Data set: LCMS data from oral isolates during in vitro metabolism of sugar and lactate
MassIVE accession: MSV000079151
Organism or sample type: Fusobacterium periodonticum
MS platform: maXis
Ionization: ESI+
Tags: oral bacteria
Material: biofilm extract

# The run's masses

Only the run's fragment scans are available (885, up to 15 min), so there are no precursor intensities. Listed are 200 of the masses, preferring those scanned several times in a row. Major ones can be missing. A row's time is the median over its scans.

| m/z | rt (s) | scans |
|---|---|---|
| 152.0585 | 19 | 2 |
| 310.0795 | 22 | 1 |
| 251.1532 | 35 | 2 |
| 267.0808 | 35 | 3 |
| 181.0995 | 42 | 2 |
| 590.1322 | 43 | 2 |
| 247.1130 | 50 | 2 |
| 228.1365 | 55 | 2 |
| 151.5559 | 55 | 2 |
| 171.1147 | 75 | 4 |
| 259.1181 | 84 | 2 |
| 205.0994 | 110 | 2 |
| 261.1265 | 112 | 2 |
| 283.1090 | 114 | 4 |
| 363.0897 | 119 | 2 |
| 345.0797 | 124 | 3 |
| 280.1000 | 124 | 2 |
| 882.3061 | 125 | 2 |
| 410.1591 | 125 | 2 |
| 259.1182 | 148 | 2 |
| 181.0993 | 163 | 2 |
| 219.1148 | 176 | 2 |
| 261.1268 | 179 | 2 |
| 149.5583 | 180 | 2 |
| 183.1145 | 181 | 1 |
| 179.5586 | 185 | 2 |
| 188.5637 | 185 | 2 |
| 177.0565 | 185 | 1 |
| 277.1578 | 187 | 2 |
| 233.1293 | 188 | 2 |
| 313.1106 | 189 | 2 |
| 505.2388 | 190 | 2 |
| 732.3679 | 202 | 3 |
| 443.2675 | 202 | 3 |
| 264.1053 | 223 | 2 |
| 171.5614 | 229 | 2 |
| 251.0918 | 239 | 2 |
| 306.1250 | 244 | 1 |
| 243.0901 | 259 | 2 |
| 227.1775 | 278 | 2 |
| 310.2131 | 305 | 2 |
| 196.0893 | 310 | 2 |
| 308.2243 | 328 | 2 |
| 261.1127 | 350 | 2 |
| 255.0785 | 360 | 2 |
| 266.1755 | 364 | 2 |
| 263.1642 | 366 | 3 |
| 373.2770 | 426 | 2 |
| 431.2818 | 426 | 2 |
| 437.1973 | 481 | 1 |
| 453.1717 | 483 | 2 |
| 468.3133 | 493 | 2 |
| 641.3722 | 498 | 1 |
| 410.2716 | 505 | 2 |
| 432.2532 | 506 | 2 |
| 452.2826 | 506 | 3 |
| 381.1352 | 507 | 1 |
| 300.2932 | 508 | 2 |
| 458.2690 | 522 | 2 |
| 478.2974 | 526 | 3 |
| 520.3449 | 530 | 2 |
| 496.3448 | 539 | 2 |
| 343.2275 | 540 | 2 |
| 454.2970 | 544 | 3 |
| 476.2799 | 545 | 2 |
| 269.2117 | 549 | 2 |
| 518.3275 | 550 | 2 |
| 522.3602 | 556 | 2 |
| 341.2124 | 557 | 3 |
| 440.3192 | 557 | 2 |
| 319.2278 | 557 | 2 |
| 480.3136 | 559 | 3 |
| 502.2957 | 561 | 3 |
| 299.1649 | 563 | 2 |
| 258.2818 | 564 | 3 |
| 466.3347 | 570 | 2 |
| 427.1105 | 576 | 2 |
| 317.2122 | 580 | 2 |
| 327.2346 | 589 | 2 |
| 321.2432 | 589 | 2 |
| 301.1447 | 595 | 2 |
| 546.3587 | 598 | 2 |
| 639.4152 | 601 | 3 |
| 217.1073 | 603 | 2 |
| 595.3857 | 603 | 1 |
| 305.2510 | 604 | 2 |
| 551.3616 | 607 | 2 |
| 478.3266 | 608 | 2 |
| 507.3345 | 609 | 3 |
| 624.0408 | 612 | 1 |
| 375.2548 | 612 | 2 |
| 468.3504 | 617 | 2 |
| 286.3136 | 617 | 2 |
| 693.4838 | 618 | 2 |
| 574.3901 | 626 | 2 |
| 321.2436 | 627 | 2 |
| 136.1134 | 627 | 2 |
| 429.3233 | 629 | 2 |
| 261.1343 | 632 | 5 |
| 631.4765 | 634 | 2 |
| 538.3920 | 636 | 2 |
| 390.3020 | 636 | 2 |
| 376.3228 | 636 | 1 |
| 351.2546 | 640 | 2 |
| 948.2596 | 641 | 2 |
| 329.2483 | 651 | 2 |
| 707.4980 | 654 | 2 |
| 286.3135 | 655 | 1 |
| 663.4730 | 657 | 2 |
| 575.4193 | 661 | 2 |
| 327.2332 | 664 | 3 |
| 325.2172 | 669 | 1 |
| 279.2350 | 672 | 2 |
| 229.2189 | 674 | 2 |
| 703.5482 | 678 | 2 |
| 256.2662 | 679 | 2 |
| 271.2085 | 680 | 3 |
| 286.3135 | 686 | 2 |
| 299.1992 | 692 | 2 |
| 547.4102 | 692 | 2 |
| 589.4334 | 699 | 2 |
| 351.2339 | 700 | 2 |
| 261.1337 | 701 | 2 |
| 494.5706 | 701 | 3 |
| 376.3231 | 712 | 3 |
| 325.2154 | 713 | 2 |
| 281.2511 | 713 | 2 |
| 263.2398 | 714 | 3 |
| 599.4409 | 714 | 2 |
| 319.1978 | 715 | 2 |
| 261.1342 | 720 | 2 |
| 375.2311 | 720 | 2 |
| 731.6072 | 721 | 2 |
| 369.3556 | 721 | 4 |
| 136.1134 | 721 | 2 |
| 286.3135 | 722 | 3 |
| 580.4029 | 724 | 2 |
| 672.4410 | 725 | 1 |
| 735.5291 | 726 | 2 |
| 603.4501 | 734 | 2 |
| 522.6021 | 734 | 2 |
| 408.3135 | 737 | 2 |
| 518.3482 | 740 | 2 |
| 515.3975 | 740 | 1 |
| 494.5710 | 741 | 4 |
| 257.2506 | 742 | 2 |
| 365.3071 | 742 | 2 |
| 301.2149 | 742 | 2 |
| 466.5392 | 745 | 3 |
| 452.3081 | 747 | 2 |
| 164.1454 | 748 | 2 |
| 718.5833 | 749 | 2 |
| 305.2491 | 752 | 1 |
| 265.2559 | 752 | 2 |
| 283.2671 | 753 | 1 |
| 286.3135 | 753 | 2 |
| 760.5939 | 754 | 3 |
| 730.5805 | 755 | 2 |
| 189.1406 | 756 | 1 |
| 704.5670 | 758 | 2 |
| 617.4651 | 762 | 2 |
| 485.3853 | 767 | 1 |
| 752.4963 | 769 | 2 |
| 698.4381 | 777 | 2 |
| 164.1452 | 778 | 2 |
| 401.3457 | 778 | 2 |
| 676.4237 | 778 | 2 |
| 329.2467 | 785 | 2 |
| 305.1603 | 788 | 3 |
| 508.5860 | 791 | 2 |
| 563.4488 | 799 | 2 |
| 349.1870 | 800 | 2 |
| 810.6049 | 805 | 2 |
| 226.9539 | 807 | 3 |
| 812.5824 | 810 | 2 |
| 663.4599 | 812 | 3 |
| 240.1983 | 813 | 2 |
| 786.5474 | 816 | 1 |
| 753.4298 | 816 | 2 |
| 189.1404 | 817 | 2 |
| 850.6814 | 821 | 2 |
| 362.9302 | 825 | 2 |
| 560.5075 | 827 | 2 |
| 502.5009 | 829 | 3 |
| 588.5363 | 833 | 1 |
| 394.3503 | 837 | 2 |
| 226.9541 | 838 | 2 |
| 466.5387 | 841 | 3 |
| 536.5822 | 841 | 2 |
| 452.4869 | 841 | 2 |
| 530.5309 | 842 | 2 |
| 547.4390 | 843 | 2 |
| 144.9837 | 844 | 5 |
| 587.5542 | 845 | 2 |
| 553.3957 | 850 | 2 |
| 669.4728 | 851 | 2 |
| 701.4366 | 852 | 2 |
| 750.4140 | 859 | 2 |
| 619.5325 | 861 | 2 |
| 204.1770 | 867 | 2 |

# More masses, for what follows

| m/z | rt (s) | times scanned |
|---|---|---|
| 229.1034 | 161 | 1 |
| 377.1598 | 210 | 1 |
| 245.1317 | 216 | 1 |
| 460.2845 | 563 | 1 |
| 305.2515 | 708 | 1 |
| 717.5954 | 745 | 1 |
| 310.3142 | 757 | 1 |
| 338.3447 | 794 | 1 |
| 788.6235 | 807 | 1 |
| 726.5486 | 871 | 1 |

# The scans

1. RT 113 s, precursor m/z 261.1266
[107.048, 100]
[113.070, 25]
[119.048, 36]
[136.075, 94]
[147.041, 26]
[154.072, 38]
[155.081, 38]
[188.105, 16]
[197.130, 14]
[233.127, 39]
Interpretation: [M+H]+ of C14H16N2O3: cyclo(tyrosyl-prolyl), O=C1NC(Cc2ccc(O)cc2)C(=O)N2CCCC12, or an isomer much like it. Estimated probability 0.90. Class: Carboxylic acids and derivatives.
Annotated peaks: 107.048: C7H7O+ | 113.070: C5H9N2O+ | 119.048: C8H7O+ | 136.075: C8H10NO+ | 155.081: C7H11N2O2+ | 188.105: C12H14NO+ | 233.127: C13H17N2O2+

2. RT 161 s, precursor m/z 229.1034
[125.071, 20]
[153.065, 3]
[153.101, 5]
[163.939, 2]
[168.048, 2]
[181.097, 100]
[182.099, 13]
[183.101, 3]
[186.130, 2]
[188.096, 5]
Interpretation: [M+H]+ of C10H16N2O2S; a weak lead is cyclo(methionylpropyl), CSCCC1NC(=O)C2CCCN2C1=O or something close to it. Estimated probability 0.56.
Annotated peaks: 125.071: C6H9N2O+ | 153.101: C8H13N2O+ | 181.097: C9H13N2O2+

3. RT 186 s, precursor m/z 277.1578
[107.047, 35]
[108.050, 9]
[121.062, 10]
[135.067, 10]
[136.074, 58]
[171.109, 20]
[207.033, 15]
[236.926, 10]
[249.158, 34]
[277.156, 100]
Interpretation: [M+H]+ of C15H20N2O3; a weak lead is Cyclo(Tyr-Leu), CC(C)CC1NC(=O)C(Cc2ccc(O)cc2)NC1=O or something close to it.

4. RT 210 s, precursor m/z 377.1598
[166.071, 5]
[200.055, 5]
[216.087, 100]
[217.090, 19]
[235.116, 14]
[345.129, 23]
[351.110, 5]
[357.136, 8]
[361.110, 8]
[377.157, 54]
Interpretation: Tentatively COC(=O)NC(CCc1c(C)nc2n(C)c3nc[nH]c3c(=O)n12)C(=O)OC (C16H20N6O5, [M+H]+). This scan alone may not settle the call. Estimated probability 0.62.
Annotated peaks: 345.129: C15H17N6O4+ | 377.157: precursor
Ranked candidates for C16H20N6O5 [M+H]+: COC(=O)NC(CCc1c(C)nc2n(C)c3nc[nH]c3c(=O)n12)C(=O)OC: 62% | something else: 38%

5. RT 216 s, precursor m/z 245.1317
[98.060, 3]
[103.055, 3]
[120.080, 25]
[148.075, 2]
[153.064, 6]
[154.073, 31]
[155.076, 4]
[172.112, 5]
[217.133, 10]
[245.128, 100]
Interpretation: Likely cyclo(L-Phe-D-Pro), O=C1NC(Cc2ccccc2)C(=O)N2CCCC12 or a close isomer (C14H16N2O2, [M+H]+). Estimated probability 0.83. Class: Carboxylic acids and derivatives.
Annotated peaks: 98.060: C5H8NO+ | 103.055: C8H7+ | 120.080: C8H10N+ | 148.075: C9H10NO+ | 153.064: C7H9N2O2+ | 172.112: C12H14N+ | 217.133: C13H17N2O+ | 245.128: precursor

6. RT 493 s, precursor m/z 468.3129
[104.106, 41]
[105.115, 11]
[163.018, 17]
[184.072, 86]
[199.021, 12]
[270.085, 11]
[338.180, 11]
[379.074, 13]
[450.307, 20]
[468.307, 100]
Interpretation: Lipid: LPC 14:0 (C22H46NO7P, [M+H]+).
Annotated peaks: 104.106: C5H14NO+ | 184.072: C5H15NO4P+ | 468.307: precursor

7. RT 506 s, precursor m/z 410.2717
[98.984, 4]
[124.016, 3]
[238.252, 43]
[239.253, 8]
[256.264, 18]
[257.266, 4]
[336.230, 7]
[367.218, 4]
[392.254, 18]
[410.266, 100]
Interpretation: Probably LPE O-14:1, C19H40NO6P, as [M+H]+. This scan alone may not settle the call. Estimated probability 0.87.
Annotated peaks: 98.984: H4O4P+ | 124.016: C2H7NO3P+ | 238.252: C16H32N+ | 256.264: C16H34NO+ | 336.230: C16H35NO4P+ | 392.254: C19H39NO5P+ | 410.266: precursor

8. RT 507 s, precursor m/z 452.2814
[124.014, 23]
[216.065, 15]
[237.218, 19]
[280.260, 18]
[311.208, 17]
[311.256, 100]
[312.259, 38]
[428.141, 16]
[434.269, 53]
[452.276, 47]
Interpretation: Lipid: LPE 16:1 (C21H42NO7P, [M+H]+).
Annotated peaks: 124.014: C2H7NO3P+ | 280.260: C18H34NO+ | 311.256: C19H35O3+ | 434.269: C21H41NO6P+ | 452.276: precursor

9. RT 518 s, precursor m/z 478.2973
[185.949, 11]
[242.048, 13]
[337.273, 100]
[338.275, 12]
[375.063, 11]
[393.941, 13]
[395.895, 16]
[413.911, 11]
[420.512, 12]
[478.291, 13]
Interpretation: Level 3: LPE 18:2 | C23H44NO7P | [M+H]+.
Annotated peaks: 337.273: C21H37O3+ | 478.291: precursor

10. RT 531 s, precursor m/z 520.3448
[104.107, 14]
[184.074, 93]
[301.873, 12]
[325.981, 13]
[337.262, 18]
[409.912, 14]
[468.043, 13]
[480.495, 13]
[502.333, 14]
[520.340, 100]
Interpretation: [M+H]+ of LPC 18:2, C26H50NO7P (rule-based lipid annotation).
Annotated peaks: 104.107: C5H14NO+ | 502.333: C26H49NO6P+ | 520.340: precursor

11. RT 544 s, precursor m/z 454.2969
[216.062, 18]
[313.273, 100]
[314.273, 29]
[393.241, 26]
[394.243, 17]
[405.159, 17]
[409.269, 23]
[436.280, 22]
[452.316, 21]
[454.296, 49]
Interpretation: Lipid: LPE 16:0 (C21H44NO7P, [M+H]+). Branching and the place of the chain on the backbone are not determined.
Annotated peaks: 216.062: C5H15NO6P+ | 313.273: C19H37O3+ | 393.241: C19H38O6P+ | 409.269: C20H42O6P+ | 436.280: C21H43NO6P+ | 454.296: precursor

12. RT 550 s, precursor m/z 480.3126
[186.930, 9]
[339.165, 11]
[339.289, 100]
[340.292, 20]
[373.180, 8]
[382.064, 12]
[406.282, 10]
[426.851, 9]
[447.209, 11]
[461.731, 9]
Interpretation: [M+H]+ of LPE 18:1, C23H46NO7P (rule-based lipid annotation).
Annotated peaks: 339.289: C21H39O3+

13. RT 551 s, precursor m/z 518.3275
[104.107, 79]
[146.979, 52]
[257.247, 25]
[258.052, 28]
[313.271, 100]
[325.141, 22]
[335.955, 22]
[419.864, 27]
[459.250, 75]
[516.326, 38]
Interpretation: Tentatively the lipid LPC 18:3 (C26H48NO7P, [M+H]+).

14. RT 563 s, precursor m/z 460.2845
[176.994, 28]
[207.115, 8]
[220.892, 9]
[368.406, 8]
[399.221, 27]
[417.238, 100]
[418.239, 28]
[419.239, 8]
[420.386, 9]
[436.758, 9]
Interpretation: Tentatively the lipid LPE O-16:1 (C21H44NO6P, [M+Na]+). This scan alone may not settle the call. Estimated probability 0.67.
Annotated peaks: 417.238: C19H39NaO6P+

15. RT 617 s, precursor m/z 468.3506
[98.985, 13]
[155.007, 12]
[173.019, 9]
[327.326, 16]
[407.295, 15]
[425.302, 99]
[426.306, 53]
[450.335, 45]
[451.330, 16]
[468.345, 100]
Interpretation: Tentatively the lipid LPE O-18:0 (C23H50NO6P, [M+H]+). This scan alone may not settle the call. Estimated probability 0.57.
Annotated peaks: 98.985: H4O4P+ | 173.019: C3H10O6P+ | 327.326: C21H43O2+ | 407.295: C21H44O5P+ | 425.302: C21H46O6P+ | 450.335: C23H49NO5P+ | 468.345: precursor

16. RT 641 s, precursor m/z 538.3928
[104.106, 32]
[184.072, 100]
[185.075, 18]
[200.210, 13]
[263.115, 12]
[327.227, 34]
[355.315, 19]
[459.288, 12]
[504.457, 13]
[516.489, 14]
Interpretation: Tentatively the lipid LPC 19:0 (C27H56NO7P, [M+H]+). Estimated probability 0.58.
Annotated peaks: 104.106: C5H14NO+ | 184.072: C5H15NO4P+ | 327.227: C15H36O5P+

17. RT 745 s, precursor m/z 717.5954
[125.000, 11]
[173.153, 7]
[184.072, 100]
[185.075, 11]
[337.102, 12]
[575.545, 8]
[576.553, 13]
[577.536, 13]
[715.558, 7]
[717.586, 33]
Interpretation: Lipid: SM 35:1;O2 (C40H81N2O6P, [M+H]+).
Annotated peaks: 173.153: C10H21O2+ | 184.072: C5H15NO4P+ | 576.553: C34H75NO3P+ | 717.586: precursor

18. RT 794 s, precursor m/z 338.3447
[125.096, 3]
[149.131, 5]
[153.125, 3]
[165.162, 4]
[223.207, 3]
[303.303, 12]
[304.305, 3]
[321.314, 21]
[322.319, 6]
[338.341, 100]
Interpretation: Probably FA 22:1 amide, C22H43NO, as [M+H]+. Estimated probability 0.88.
Annotated peaks: 125.096: C8H13O+ | 149.131: C11H17+ | 165.162: C12H21+ | 223.207: C15H27O+ | 303.303: C22H39+ | 321.314: C22H41O+ | 338.341: precursor

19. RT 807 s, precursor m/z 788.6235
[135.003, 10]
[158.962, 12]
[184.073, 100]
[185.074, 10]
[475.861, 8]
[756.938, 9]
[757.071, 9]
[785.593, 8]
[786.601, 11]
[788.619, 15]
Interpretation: Level 3: PC 36:1 | C44H86NO8P | [M+H]+. Only the total of carbons and double bonds is known.

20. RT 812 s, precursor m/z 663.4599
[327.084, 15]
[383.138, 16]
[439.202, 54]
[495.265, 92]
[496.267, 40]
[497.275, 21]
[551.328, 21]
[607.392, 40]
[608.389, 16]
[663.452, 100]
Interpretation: [M+H]+ of C42H63O4P. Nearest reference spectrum Tris(2,4-di-tert-butylphenyl)phosphate, CC(C)(C)c1ccc(OP(=O)(Oc2ccc(C(C)(C)C)cc2C(C)(C)C)Oc2ccc(C(C)(C)C)cc2C(C)(C)C)c(C(C)(C)C)c1; the fit is partial, so an isomer is as likely. Compound class: Organic phosphoric acids and derivatives.
Annotated peaks: 383.138: C22H24O4P+ | 439.202: C26H32O4P+ | 495.265: C30H40O4P+ | 497.275: C30H42O4P+ | 551.328: C34H48O4P+ | 607.392: C38H56O4P+ | 663.452: precursor

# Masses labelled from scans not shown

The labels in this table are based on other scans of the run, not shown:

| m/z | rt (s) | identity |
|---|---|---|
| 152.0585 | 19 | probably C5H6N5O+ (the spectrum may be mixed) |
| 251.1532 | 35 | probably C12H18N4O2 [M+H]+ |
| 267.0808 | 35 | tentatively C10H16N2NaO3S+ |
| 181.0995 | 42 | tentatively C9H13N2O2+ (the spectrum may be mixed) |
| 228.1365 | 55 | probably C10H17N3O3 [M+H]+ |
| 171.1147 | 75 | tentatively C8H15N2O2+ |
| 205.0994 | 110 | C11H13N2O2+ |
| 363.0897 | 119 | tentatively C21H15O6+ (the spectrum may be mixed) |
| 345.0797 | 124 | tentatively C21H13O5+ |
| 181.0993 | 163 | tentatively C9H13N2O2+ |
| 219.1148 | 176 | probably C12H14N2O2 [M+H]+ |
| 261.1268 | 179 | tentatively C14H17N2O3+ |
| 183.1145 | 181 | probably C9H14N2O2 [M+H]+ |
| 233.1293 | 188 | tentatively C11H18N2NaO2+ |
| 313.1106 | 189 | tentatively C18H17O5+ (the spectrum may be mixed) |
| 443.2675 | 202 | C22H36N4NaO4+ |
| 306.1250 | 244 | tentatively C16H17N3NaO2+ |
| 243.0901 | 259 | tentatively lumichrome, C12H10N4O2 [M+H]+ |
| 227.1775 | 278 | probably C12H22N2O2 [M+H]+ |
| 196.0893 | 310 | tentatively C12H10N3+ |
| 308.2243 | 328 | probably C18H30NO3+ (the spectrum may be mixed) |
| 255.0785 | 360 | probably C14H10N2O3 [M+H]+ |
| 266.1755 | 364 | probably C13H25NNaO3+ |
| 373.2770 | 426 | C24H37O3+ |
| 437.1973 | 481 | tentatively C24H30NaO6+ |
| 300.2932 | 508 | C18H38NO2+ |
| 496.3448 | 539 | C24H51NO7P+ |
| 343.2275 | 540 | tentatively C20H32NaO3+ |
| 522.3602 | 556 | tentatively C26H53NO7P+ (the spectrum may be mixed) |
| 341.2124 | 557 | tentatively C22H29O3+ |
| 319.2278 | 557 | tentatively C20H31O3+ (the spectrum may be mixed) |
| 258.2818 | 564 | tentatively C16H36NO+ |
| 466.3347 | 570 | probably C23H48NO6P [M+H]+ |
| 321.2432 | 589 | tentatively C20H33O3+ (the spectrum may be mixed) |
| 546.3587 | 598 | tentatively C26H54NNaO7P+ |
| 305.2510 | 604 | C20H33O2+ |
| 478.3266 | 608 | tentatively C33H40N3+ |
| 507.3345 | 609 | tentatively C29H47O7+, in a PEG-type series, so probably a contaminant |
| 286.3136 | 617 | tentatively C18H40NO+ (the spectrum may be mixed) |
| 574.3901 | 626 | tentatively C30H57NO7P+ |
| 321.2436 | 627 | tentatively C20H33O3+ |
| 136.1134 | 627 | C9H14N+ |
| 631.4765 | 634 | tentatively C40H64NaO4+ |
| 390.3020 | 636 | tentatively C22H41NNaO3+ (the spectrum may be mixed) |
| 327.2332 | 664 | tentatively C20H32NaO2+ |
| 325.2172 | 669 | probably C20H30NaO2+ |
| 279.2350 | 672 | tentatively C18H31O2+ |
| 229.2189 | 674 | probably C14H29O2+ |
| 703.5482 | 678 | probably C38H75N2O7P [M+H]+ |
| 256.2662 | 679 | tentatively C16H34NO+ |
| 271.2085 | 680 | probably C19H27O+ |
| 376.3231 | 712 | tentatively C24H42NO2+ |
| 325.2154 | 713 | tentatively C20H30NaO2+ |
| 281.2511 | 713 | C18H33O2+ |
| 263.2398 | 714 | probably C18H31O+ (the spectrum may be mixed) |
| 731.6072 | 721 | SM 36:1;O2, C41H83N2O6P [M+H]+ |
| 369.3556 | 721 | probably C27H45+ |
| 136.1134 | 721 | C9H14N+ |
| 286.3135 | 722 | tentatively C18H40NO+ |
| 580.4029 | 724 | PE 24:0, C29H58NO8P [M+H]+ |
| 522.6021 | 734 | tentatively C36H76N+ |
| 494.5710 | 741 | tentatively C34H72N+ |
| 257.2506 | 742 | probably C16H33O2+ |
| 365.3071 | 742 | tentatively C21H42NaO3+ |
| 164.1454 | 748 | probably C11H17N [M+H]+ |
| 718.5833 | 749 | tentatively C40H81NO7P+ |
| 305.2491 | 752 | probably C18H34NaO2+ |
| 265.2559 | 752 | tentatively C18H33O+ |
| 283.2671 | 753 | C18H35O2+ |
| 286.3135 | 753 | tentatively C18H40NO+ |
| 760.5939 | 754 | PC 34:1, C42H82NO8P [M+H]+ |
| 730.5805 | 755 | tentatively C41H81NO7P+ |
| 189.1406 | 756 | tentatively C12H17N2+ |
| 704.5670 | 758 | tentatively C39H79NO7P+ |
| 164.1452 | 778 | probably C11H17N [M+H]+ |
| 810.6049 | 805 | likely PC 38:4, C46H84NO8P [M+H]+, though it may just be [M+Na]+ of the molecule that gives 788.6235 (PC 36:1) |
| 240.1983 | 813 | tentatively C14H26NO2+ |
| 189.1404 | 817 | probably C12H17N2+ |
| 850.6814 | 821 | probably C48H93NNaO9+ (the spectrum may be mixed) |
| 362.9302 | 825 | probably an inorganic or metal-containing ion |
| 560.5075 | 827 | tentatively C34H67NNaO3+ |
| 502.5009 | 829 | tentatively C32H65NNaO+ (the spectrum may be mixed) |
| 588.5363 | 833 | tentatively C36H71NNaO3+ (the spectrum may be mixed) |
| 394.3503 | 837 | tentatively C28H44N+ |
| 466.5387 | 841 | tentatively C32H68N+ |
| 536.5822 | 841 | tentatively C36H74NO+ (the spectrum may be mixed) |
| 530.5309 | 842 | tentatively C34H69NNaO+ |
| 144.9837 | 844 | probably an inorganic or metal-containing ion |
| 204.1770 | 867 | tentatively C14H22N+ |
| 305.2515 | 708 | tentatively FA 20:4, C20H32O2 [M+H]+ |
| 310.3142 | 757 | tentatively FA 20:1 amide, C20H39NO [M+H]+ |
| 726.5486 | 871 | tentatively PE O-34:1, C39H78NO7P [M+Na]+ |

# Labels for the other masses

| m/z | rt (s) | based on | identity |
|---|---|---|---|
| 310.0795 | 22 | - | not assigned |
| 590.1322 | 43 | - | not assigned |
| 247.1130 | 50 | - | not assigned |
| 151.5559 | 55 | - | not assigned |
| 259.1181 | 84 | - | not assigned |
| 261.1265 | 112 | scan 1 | cyclo(tyrosyl-prolyl) or an isomer, C14H16N2O3 [M+H]+ |
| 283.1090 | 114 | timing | probably [M+Na]+ of the molecule that gives 261.1265 (cyclo(tyrosyl-prolyl) or an isomer) |
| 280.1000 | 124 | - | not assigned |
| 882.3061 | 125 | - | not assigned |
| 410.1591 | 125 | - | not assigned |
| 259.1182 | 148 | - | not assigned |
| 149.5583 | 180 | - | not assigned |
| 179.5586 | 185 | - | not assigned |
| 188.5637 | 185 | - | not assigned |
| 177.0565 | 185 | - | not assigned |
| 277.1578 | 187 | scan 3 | tentatively Cyclo(Tyr-Leu) or an isomer, C15H20N2O3 [M+H]+ |
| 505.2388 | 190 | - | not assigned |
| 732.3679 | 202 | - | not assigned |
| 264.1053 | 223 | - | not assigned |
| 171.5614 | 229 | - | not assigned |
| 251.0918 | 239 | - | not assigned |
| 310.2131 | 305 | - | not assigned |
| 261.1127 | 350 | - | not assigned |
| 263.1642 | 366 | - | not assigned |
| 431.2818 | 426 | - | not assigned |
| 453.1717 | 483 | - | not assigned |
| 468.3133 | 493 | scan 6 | LPC 14:0, C22H46NO7P [M+H]+ |
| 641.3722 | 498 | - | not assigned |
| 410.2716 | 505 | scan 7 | likely LPE O-14:1, C19H40NO6P [M+H]+ |
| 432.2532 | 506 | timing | probably [M+Na]+ of the molecule that gives 410.2716 (likely LPE O-14:1) |
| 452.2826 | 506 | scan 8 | LPE 16:1, C21H42NO7P [M+H]+ |
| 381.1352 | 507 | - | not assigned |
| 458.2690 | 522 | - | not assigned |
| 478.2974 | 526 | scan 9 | LPE 18:2, C23H44NO7P [M+H]+ |
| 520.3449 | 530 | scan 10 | LPC 18:2, C26H50NO7P [M+H]+ |
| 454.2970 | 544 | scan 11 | LPE 16:0, C21H44NO7P [M+H]+ |
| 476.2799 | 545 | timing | probably [M+Na]+ of the molecule that gives 454.2970 (LPE 16:0) |
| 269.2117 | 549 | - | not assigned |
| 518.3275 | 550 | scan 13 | tentatively LPC 18:3, C26H48NO7P [M+H]+ |
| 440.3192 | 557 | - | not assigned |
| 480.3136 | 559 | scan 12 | LPE 18:1, C23H46NO7P [M+H]+ |
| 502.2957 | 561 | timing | probably [M+Na]+ of the molecule that gives 480.3136 (LPE 18:1) |
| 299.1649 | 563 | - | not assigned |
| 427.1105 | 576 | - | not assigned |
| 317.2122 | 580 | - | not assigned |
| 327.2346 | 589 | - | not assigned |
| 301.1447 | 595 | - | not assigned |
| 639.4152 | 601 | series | likely an ethoxylated polymer, in a series with steps of C2H4O |
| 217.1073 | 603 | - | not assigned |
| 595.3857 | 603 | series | likely an ethoxylated polymer, in a series with steps of C2H4O |
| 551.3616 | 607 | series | likely an ethoxylated polymer, in a series with steps of C2H4O |
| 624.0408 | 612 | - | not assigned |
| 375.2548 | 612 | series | likely an ethoxylated polymer, in a series with steps of C2H4O |
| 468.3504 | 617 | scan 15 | tentatively LPE O-18:0, C23H50NO6P [M+H]+ |
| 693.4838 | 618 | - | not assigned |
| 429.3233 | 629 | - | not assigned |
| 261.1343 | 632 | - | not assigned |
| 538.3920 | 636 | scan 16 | tentatively LPC 19:0, C27H56NO7P [M+H]+ |
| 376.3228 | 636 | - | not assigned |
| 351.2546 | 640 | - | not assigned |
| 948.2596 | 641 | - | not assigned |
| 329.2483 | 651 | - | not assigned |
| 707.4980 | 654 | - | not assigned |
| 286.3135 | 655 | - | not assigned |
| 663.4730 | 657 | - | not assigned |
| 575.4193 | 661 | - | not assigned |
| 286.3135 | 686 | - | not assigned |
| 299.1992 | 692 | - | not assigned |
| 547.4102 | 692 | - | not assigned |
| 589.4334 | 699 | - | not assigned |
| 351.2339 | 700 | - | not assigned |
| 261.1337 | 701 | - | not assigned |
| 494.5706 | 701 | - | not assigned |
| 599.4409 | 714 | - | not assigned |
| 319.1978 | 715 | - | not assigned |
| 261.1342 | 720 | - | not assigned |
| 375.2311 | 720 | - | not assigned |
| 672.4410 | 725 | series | likely an ethoxylated polymer, in a series with steps of C2H4O |
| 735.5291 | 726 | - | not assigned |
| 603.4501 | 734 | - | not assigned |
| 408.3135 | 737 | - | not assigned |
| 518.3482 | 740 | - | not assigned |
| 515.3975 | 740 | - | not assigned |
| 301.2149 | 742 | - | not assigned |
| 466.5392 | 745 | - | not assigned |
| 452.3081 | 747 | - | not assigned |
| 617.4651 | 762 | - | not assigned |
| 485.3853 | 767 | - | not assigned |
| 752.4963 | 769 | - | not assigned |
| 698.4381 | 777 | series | likely an ethoxylated polymer, in a series with steps of C2H4O |
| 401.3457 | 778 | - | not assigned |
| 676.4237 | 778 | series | likely an ethoxylated polymer, in a series with steps of C2H4O |
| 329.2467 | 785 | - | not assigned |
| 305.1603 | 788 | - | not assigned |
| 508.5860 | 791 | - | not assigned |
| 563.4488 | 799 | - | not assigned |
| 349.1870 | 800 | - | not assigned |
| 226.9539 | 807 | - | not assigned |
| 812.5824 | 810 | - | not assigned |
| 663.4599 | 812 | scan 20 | tentatively Tris(2,4-di-tert-butylphenyl)phosphate or an isomer, C42H63O4P [M+H]+, usually a lab contaminant |
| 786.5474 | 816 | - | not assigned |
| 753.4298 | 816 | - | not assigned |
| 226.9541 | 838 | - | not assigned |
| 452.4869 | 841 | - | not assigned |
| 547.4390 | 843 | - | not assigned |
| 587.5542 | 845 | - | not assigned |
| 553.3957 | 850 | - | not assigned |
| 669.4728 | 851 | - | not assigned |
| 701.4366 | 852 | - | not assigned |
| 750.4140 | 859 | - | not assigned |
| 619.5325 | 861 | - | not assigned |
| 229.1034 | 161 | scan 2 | tentatively cyclo(methionylpropyl) or an isomer, C10H16N2O2S [M+H]+ |
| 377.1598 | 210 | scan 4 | tentatively COC(=O)NC(CCc1c(C)nc2n(C)c3nc[nH]c3c(=O)n12)C(=O)OC, C16H20N6O5 [M+H]+ |
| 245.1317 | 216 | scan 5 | likely cyclo(L-Phe-D-Pro) or an isomer, C14H16N2O2 [M+H]+ |
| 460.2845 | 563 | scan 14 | tentatively LPE O-16:1, C21H44NO6P [M+Na]+ |
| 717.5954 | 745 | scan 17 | SM 35:1;O2, C40H81N2O6P [M+H]+ |
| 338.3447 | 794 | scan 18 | likely FA 22:1 amide, C22H43NO [M+H]+, usually a lab contaminant |
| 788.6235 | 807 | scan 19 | PC 36:1, C44H86NO8P [M+H]+ |

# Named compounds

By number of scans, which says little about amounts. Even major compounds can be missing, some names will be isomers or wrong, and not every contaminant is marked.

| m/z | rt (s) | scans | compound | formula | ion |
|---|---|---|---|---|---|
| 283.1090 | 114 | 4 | cyclo(tyrosyl-prolyl) or an isomer | C14H16N2O3 | probably [M+Na]+ |
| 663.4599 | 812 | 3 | tentatively Tris(2,4-di-tert-butylphenyl)phosphate or an isomer, usually a lab contaminant | C42H63O4P | [M+H]+ |
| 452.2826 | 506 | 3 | LPE 16:1 | C21H42NO7P | [M+H]+ |
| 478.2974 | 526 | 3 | LPE 18:2 | C23H44NO7P | [M+H]+ |
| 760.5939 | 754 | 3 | PC 34:1 | C42H82NO8P | [M+H]+ |
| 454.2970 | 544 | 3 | LPE 16:0 | C21H44NO7P | [M+H]+ |
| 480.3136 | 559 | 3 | LPE 18:1 | C23H46NO7P | [M+H]+ |
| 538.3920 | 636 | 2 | tentatively LPC 19:0 | C27H56NO7P | [M+H]+ |
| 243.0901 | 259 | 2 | tentatively lumichrome | C12H10N4O2 | [M+H]+ |
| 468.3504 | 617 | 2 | tentatively LPE O-18:0 | C23H50NO6P | [M+H]+ |
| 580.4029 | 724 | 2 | PE 24:0 | C29H58NO8P | [M+H]+ |
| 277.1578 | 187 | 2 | tentatively Cyclo(Tyr-Leu) or an isomer | C15H20N2O3 | [M+H]+ |
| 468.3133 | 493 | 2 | LPC 14:0 | C22H46NO7P | [M+H]+ |
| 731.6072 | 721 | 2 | SM 36:1;O2 | C41H83N2O6P | [M+H]+ |
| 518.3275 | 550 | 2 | tentatively LPC 18:3 | C26H48NO7P | [M+H]+ |
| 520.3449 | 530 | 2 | LPC 18:2 | C26H50NO7P | [M+H]+ |
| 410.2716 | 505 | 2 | likely LPE O-14:1 | C19H40NO6P | [M+H]+ |
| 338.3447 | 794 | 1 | likely FA 22:1 amide, usually a lab contaminant | C22H43NO | [M+H]+ |
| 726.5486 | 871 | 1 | tentatively PE O-34:1 | C39H78NO7P | [M+Na]+ |
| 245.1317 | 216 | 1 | likely cyclo(L-Phe-D-Pro) or an isomer | C14H16N2O2 | [M+H]+ |
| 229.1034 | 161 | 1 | tentatively cyclo(methionylpropyl) or an isomer | C10H16N2O2S | [M+H]+ |
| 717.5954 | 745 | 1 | SM 35:1;O2 | C40H81N2O6P | [M+H]+ |
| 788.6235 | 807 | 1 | PC 36:1 | C44H86NO8P | [M+H]+ |
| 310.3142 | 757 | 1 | tentatively FA 20:1 amide | C20H39NO | [M+H]+ |
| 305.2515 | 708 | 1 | tentatively FA 20:4 | C20H32O2 | [M+H]+ |
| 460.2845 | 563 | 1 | tentatively LPE O-16:1 | C21H44NO6P | [M+Na]+ |
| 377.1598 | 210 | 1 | tentatively COC(=O)NC(CCc1c(C)nc2n(C)c3nc[nH]c3c(=O)n12)C(=O)OC | C16H20N6O5 | [M+H]+ |